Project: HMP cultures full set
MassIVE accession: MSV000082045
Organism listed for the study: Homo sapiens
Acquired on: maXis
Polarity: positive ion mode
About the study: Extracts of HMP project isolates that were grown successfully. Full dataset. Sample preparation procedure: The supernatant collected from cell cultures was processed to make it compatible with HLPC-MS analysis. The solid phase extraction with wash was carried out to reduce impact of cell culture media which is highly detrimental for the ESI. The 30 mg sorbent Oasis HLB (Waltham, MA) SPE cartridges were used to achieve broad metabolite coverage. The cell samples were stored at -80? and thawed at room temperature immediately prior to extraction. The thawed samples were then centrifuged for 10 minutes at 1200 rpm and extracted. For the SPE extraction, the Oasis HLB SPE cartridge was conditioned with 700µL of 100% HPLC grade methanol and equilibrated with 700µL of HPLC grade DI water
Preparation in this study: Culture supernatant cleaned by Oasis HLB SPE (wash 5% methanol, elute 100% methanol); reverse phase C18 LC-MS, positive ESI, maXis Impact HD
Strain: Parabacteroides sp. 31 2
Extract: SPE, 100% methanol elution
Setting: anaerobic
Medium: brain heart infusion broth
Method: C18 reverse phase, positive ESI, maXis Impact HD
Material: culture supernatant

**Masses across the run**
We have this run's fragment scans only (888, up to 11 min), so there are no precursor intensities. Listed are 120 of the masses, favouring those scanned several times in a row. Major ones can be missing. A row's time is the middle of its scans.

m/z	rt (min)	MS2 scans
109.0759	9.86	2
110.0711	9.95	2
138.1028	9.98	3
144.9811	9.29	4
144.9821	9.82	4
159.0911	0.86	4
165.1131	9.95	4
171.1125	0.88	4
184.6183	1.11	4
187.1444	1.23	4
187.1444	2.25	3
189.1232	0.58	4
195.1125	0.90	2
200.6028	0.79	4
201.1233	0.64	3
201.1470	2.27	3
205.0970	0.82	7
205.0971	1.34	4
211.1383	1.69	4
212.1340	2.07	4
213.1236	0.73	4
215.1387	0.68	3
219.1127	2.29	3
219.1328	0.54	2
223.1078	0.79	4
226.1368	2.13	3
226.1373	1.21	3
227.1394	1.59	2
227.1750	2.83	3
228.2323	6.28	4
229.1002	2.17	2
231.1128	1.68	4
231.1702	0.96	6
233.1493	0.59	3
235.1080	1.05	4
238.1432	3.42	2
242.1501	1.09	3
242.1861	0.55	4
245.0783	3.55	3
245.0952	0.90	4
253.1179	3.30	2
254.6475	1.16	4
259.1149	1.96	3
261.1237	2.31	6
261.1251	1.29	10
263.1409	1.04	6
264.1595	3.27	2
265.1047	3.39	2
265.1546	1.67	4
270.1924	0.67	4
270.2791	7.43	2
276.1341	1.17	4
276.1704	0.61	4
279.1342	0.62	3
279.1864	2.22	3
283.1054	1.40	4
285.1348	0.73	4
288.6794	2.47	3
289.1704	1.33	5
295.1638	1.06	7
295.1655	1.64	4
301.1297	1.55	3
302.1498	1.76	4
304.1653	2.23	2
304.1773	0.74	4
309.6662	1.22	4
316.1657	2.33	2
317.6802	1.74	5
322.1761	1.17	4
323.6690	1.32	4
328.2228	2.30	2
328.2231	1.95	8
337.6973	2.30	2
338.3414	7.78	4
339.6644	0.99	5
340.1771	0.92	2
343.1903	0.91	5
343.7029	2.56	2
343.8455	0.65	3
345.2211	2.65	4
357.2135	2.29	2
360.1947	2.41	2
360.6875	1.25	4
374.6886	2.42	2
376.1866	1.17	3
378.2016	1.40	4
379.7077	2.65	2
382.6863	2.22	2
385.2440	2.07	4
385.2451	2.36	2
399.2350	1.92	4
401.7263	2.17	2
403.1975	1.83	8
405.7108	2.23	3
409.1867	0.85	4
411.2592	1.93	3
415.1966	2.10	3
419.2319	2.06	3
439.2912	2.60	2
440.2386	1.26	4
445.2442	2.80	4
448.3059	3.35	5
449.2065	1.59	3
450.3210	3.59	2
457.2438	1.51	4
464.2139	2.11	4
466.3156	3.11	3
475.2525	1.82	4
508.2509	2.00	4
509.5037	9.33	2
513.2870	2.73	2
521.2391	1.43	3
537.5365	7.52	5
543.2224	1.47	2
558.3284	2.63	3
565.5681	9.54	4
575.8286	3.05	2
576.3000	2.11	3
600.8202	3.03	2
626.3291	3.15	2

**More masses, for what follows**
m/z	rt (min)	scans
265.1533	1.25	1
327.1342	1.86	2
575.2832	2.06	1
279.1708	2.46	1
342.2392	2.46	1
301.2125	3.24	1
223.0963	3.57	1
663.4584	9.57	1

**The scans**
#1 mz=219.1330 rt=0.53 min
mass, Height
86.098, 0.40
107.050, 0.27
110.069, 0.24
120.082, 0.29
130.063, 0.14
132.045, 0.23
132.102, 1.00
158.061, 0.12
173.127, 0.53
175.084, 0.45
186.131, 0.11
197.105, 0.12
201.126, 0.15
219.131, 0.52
Neutral losses: CH2O2 to 173.127. Tentatively Serylleucine, CC(C)CC(NC(=O)C(N)CO)C(=O)O or a related isomer (C9H18N2O4, [M+H]+). Class: Carboxylic acids and derivatives. A better scan would help confirm this.
Candidates for C9H18N2O4 [M+H]+, with the chance of each:
- Serylleucine, CC(C)CC(NC(=O)C(N)CO)C(=O)O: 21%
- Ser-Ile, CCC(C)C(NC(=O)C(N)CO)C(=O)O: 3%
- other: 76%

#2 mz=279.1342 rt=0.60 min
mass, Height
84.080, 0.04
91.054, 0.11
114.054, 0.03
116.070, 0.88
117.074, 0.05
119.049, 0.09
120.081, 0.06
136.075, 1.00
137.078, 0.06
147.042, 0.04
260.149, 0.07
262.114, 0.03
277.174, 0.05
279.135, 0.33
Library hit: tyrosyl-proline; C14H18N2O4; [M+H]+; NC(Cc1ccc(O)cc1)C(=O)N1CCCC1C(=O)O.

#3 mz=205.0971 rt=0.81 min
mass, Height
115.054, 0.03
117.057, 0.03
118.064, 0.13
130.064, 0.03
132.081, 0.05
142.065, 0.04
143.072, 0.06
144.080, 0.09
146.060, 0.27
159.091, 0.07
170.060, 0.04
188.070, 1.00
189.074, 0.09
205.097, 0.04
[M+H]+ of Tryptophan (C11H12N2O2); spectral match. NC(Cc1c[nH]c2ccccc12)C(=O)O Could also be O=C(O)CNCc1c[nH]c2ccccc12. (Organoheterocyclic compounds > Indoles and derivatives)

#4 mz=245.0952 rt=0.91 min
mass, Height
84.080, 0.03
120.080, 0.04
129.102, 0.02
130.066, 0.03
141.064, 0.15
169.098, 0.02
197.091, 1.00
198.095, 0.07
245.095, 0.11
Neutral losses: CH4S to 197.091. Tentatively CSCCC1NC(=O)C2CC(O)CN2C1=O or a related isomer (C10H16N2O3S, [M+H]+).

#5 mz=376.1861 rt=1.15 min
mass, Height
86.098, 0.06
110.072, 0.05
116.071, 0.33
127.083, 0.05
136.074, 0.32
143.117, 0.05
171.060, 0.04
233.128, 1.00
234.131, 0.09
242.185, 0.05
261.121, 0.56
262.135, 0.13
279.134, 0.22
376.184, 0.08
Likely Pro-Tyr-Pro, O=C(NC(Cc1ccc(O)cc1)C(=O)N1CCCC1C(=O)O)C1CCCN1 or a close isomer (C19H25N3O5, [M+H]+).

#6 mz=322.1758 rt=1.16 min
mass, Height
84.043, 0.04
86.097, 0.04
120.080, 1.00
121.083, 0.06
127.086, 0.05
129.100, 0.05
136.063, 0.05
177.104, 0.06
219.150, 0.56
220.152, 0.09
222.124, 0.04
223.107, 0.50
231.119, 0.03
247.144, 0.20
Neutral losses: C2H5NO2 to 247.144. Likely Val-Phe-Gly, CC(C)C(N)C(=O)NC(Cc1ccccc1)C(=O)NCC(=O)O or a close isomer (C16H23N3O4, [M+H]+). Class: Polypeptides.

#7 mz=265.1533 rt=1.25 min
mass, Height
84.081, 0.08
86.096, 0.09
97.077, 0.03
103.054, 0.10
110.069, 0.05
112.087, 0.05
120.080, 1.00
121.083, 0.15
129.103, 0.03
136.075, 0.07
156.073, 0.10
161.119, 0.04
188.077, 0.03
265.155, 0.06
Likely Phenylalanylvaline, CC(C)C(NC(=O)C(N)Cc1ccccc1)C(=O)O or a close isomer (C14H20N2O3, [M+H]+). Class: Carboxylic acids and derivatives.

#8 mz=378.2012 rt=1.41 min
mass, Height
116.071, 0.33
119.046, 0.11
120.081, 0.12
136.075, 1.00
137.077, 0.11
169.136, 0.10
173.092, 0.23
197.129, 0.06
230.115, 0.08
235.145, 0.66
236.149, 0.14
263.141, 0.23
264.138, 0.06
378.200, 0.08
Tentatively Tyr-Val-Pro, CC(C)C(NC(=O)C(N)Cc1ccc(O)cc1)C(=O)N1CCCC1C(=O)O or a related isomer (C19H27N3O5, [M+H]+). Class: Carboxylic acids and derivatives.

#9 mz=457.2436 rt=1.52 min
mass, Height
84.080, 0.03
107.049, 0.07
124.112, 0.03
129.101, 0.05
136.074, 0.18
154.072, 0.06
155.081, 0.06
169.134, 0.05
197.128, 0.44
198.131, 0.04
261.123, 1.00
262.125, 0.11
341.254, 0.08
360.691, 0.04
Tentatively Mabetailiamide, CC(C)C1NC(=O)C2CCCN2C(=O)C(Cc2ccc(O)cc2)NC(=O)C2CCCN2C1=O or a related isomer (C24H32N4O5, [M+H]+). Class: Carboxylic acids and derivatives.

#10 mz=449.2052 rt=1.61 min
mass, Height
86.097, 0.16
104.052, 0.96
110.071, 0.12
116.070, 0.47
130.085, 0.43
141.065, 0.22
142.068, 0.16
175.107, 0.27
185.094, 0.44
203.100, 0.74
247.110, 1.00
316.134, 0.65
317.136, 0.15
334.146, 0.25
Likely CSCCC(NC(=O)C(NC(=O)C(N)C(C)O)C(C)O)C(=O)N1CCCC1C(=O)O or a close isomer (C18H32N4O7S, [M+H]+). Class: Carboxylic acids and derivatives.

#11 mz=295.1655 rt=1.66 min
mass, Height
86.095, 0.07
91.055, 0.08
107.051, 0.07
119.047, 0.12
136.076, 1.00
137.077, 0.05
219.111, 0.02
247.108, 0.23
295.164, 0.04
[M+H]+ of C15H22N2O4. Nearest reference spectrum H-Tyr-Leu-OH, CC(C)CC(NC(=O)C(N)Cc1ccc(O)cc1)C(=O)O; the fit is partial, so an isomer is as likely. Ambiguous: H-Tyr-Ile-OH (CCC(C)C(NC(=O)C(N)Cc1ccc(O)cc1)C(=O)O) fits too.

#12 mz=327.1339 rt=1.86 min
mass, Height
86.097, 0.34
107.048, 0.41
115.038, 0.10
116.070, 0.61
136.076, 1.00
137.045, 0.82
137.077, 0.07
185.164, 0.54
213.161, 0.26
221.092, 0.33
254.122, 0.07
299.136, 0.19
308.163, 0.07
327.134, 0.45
Neutral losses: CO to 299.136. Likely O=C1NC(Cc2ccc(O)cc2)C(=O)NC1Cc1ccc(O)cc1 or a close isomer (C18H18N2O4, [M+H]+). Class: Carboxylic acids and derivatives.

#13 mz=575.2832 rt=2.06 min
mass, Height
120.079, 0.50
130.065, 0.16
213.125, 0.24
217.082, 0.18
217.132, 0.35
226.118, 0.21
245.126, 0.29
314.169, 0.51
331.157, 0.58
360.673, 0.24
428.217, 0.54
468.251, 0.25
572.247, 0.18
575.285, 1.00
Tentatively NC(=O)CCC(NC(=O)C1CCCN1C(=O)C1CCCN1C(=O)C(N)Cc1ccccc1)C(=O)NC(CO)C(=O)O or a related isomer (C27H38N6O8, [M+H]+). Class: Polypeptides. A better scan would help confirm this.

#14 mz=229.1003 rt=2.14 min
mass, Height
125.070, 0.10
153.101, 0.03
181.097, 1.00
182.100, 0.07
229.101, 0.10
Neutral losses: CH4S to 181.097. Tentatively cyclo(methionylpropyl), CSCCC1NC(=O)C2CCCN2C1=O or a related isomer (C10H16N2O2S, [M+H]+).

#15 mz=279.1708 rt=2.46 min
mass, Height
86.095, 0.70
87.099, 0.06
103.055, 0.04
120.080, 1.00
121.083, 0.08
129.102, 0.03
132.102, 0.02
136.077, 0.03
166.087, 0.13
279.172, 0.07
Tentatively H-Phe-Leu-OH, CC(C)CC(NC(=O)C(N)Cc1ccccc1)C(=O)O or a related isomer (C15H22N2O3, [M+H]+). Class: Carboxylic acids and derivatives.

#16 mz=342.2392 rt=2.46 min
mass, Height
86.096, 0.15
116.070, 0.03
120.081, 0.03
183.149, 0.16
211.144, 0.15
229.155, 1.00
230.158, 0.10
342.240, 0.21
Neutral formula C17H31N3O4 ([M+H]+); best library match diprotin A, SMILES CCC(C)C(N)C(=O)N1CCCC1C(=O)NC(C(=O)O)C(C)CC. Isomers are not excluded. Compound class: Organic acids and derivatives / Carboxylic acids and derivatives.

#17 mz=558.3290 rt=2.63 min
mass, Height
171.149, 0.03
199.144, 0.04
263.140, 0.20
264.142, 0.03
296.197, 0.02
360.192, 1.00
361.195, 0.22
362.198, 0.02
Likely CC(C)C(N)C(=O)NC(C(=O)N1CCCC1C(=O)N1CCCC1C(=O)NC(Cc1ccccc1)C(=O)O)C(C)C or a close isomer (C29H43N5O6, [M+H]+). Class: Polypeptides.

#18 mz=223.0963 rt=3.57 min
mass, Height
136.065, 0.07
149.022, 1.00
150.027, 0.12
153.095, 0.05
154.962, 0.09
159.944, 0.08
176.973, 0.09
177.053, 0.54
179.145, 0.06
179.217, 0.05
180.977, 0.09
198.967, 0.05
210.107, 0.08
Neutral losses: C2H6O to 177.053. [M+H]+ of C12H14O4, probably Diethyl phthalate, CCOC(=O)c1ccccc1C(=O)OCC. Class: Benzene and substituted derivatives. A better scan would help confirm this.
Candidates for C12H14O4 [M+H]+, with the chance of each:
- Diethyl phthalate, CCOC(=O)c1ccccc1C(=O)OCC: 89%
- other: 11%

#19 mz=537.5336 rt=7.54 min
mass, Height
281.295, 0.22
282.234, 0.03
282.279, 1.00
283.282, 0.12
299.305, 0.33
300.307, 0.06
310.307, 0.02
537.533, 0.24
Tentatively N-[2-(hexadecanoylamino)ethyl]hexadecanamide, CCCCCCCCCCCCCCCC(=O)NCCNC(=O)CCCCCCCCCCCCCCC or a related isomer (C34H68N2O2, [M+H]+).

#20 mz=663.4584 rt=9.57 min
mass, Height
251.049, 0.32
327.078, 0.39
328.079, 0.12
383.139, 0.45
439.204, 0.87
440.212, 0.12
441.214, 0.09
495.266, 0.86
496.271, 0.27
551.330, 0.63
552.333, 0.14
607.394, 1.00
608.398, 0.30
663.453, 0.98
Neutral losses: C4H8 to 607.394. [M+H]+ of C42H63O4P, probably Tris(2,4-di-tert-butylphenyl)phosphate, CC(C)(C)c1ccc(OP(=O)(Oc2ccc(C(C)(C)C)cc2C(C)(C)C)Oc2ccc(C(C)(C)C)cc2C(C)(C)C)c(C(C)(C)C)c1.
Candidates for C42H63O4P [M+H]+, with the chance of each:
- Tris(2,4-di-tert-butylphenyl)phosphate, CC(C)(C)c1ccc(OP(=O)(Oc2ccc(C(C)(C)C)cc2C(C)(C)C)Oc2ccc(C(C)(C)C)cc2C(C)(C)C)c(C(C)(C)C)c1: 79%
- other: 21%

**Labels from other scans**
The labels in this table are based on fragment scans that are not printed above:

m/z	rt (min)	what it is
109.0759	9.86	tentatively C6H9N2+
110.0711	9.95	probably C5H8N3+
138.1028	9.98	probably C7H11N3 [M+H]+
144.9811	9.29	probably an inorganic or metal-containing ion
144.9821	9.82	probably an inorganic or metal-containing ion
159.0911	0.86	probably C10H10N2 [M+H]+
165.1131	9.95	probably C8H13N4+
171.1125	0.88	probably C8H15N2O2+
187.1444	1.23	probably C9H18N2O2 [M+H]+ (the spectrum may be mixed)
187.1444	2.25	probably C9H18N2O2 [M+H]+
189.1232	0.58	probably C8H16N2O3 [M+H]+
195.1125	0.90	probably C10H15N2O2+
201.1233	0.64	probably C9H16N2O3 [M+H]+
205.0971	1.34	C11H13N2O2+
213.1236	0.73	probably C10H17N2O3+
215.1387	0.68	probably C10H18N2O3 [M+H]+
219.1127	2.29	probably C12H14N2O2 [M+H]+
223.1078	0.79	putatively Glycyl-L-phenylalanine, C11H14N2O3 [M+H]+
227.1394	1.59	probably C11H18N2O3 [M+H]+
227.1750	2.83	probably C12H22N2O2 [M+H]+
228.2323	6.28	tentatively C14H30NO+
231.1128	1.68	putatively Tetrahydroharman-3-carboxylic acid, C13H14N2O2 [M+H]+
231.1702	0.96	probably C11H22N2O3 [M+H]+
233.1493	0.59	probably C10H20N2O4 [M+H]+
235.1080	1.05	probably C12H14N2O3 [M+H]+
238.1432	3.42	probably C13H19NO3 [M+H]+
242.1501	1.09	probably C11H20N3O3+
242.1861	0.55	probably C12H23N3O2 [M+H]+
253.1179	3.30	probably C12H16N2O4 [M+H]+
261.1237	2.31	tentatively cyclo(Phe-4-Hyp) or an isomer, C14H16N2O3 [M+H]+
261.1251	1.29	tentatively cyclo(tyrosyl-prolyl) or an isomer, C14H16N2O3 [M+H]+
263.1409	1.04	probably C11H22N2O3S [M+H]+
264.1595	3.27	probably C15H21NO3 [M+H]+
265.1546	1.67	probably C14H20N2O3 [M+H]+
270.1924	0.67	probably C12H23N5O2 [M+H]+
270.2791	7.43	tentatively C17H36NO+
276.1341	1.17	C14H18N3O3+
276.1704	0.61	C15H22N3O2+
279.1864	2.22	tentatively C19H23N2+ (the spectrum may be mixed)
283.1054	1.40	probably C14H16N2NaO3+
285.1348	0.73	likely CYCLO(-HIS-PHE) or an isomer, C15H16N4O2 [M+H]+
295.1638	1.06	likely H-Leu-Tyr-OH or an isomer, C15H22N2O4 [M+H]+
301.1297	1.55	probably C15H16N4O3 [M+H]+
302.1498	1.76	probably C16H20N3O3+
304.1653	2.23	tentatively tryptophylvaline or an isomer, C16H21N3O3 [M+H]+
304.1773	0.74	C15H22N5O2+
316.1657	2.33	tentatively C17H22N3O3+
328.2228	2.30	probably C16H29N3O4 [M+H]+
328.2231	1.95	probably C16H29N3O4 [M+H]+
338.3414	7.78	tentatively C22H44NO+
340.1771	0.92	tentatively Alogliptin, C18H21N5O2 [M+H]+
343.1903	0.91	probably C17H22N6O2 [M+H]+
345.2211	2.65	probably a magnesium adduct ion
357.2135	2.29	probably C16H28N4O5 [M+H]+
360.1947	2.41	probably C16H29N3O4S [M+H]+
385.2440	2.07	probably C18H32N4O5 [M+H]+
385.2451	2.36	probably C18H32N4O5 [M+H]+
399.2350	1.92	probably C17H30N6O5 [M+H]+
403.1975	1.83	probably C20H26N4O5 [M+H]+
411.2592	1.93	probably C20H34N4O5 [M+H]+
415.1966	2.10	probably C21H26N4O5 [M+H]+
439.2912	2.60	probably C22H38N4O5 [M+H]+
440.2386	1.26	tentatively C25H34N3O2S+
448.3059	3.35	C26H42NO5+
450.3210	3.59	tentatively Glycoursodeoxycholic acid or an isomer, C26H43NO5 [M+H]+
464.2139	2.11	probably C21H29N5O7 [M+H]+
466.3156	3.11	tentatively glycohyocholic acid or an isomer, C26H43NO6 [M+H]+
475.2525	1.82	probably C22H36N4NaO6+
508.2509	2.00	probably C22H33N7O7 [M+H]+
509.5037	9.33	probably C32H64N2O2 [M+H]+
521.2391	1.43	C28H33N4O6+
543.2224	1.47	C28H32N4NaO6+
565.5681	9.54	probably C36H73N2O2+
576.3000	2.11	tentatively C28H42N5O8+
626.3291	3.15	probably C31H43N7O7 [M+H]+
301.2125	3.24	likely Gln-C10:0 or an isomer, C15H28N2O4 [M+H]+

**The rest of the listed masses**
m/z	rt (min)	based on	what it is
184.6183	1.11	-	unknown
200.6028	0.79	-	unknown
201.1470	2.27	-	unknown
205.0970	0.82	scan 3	putatively Tryptophan or an isomer, C11H12N2O2 [M+H]+
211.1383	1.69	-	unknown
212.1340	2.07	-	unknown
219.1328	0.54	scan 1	tentatively Serylleucine or an isomer, C9H18N2O4 [M+H]+
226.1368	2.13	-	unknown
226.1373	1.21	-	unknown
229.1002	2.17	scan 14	tentatively cyclo(methionylpropyl) or an isomer, C10H16N2O2S [M+H]+
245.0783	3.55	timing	probably [M+Na]+ of the molecule that gives 223.0963 (likely Diethyl phthalate), usually a lab contaminant
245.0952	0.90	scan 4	tentatively CSCCC1NC(=O)C2CC(O)CN2C1=O or an isomer, C10H16N2O3S [M+H]+
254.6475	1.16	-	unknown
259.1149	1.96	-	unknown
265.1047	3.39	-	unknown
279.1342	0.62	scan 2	putatively tyrosyl-proline, C14H18N2O4 [M+H]+
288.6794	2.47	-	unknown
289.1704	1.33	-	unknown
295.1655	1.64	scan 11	tentatively H-Tyr-Leu-OH or an isomer, C15H22N2O4 [M+H]+
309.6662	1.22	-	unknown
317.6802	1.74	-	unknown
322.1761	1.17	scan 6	likely Val-Phe-Gly or an isomer, C16H23N3O4 [M+H]+
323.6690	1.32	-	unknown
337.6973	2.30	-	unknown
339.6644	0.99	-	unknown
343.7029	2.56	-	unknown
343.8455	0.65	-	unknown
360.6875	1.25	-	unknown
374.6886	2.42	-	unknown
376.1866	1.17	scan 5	likely Pro-Tyr-Pro or an isomer, C19H25N3O5 [M+H]+
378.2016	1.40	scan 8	tentatively Tyr-Val-Pro or an isomer, C19H27N3O5 [M+H]+
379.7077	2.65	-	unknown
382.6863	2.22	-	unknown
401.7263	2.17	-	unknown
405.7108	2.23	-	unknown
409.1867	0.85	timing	probably [2M+H]+ of the molecule that gives 205.0970 (putatively Tryptophan or an isomer)
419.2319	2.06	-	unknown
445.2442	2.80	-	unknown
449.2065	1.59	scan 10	likely CSCCC(NC(=O)C(NC(=O)C(N)C(C)O)C(C)O)C(=O)N1CCCC1C(=O)O or an isomer, C18H32N4O7S [M+H]+
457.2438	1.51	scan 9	tentatively Mabetailiamide or an isomer, C24H32N4O5 [M+H]+
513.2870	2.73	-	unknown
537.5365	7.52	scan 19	tentatively N-[2-(hexadecanoylamino)ethyl]hexadecanamide or an isomer, C34H68N2O2 [M+H]+, usually a lab contaminant
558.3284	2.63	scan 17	likely CC(C)C(N)C(=O)NC(C(=O)N1CCCC1C(=O)N1CCCC1C(=O)NC(Cc1ccccc1)C(=O)O)C(C)C or an isomer, C29H43N5O6 [M+H]+
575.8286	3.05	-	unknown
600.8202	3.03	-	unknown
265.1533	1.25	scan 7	likely Phenylalanylvaline or an isomer, C14H20N2O3 [M+H]+
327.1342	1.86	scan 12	likely O=C1NC(Cc2ccc(O)cc2)C(=O)NC1Cc1ccc(O)cc1 or an isomer, C18H18N2O4 [M+H]+
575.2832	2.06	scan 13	tentatively NC(=O)CCC(NC(=O)C1CCCN1C(=O)C1CCCN1C(=O)C(N)Cc1ccccc1)C(=O)NC(CO)C(=O)O or an isomer, C27H38N6O8 [M+H]+
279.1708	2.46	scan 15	tentatively H-Phe-Leu-OH or an isomer, C15H22N2O3 [M+H]+
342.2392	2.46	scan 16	putatively diprotin A or an isomer, C17H31N3O4 [M+H]+
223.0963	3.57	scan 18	likely Diethyl phthalate, C12H14O4 [M+H]+, usually a lab contaminant
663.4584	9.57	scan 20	likely Tris(2,4-di-tert-butylphenyl)phosphate, C42H63O4P [M+H]+, usually a lab contaminant

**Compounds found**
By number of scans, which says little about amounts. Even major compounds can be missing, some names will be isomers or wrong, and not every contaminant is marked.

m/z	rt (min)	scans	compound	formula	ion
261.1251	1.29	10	tentatively cyclo(tyrosyl-prolyl) or an isomer	C14H16N2O3	[M+H]+
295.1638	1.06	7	likely H-Leu-Tyr-OH or an isomer	C15H22N2O4	[M+H]+
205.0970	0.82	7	putatively Tryptophan or an isomer	C11H12N2O2	[M+H]+
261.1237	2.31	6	tentatively cyclo(Phe-4-Hyp) or an isomer	C14H16N2O3	[M+H]+
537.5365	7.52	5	tentatively N-[2-(hexadecanoylamino)ethyl]hexadecanamide or an isomer, usually a lab contaminant	C34H68N2O2	[M+H]+
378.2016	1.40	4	tentatively Tyr-Val-Pro or an isomer	C19H27N3O5	[M+H]+
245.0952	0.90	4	tentatively CSCCC1NC(=O)C2CC(O)CN2C1=O or an isomer	C10H16N2O3S	[M+H]+
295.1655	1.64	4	tentatively H-Tyr-Leu-OH or an isomer	C15H22N2O4	[M+H]+
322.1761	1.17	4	likely Val-Phe-Gly or an isomer	C16H23N3O4	[M+H]+
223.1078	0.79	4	putatively Glycyl-L-phenylalanine	C11H14N2O3	[M+H]+
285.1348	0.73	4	likely CYCLO(-HIS-PHE) or an isomer	C15H16N4O2	[M+H]+
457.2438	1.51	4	tentatively Mabetailiamide or an isomer	C24H32N4O5	[M+H]+
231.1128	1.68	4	putatively Tetrahydroharman-3-carboxylic acid	C13H14N2O2	[M+H]+
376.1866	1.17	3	likely Pro-Tyr-Pro or an isomer	C19H25N3O5	[M+H]+
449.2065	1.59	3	likely CSCCC(NC(=O)C(NC(=O)C(N)C(C)O)C(C)O)C(=O)N1CCCC1C(=O)O or an isomer	C18H32N4O7S	[M+H]+
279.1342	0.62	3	putatively tyrosyl-proline	C14H18N2O4	[M+H]+
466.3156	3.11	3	tentatively glycohyocholic acid or an isomer	C26H43NO6	[M+H]+
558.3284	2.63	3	likely CC(C)C(N)C(=O)NC(C(=O)N1CCCC1C(=O)N1CCCC1C(=O)NC(Cc1ccccc1)C(=O)O)C(C)C or an isomer	C29H43N5O6	[M+H]+
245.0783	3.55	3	likely Diethyl phthalate, usually a lab contaminant	C12H14O4	probably [M+Na]+
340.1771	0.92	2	tentatively Alogliptin	C18H21N5O2	[M+H]+
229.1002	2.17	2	tentatively cyclo(methionylpropyl) or an isomer	C10H16N2O2S	[M+H]+
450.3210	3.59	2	tentatively Glycoursodeoxycholic acid or an isomer	C26H43NO5	[M+H]+
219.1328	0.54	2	tentatively Serylleucine or an isomer	C9H18N2O4	[M+H]+
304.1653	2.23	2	tentatively tryptophylvaline or an isomer	C16H21N3O3	[M+H]+
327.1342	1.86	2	likely O=C1NC(Cc2ccc(O)cc2)C(=O)NC1Cc1ccc(O)cc1 or an isomer	C18H18N2O4	[M+H]+
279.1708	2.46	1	tentatively H-Phe-Leu-OH or an isomer	C15H22N2O3	[M+H]+
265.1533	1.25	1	likely Phenylalanylvaline or an isomer	C14H20N2O3	[M+H]+
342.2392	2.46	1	putatively diprotin A or an isomer	C17H31N3O4	[M+H]+
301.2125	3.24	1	likely Gln-C10:0 or an isomer	C15H28N2O4	[M+H]+
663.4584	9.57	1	likely Tris(2,4-di-tert-butylphenyl)phosphate, usually a lab contaminant	C42H63O4P	[M+H]+
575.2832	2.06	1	tentatively NC(=O)CCC(NC(=O)C1CCCN1C(=O)C1CCCN1C(=O)C(N)Cc1ccccc1)C(=O)NC(CO)C(=O)O or an isomer	C27H38N6O8	[M+H]+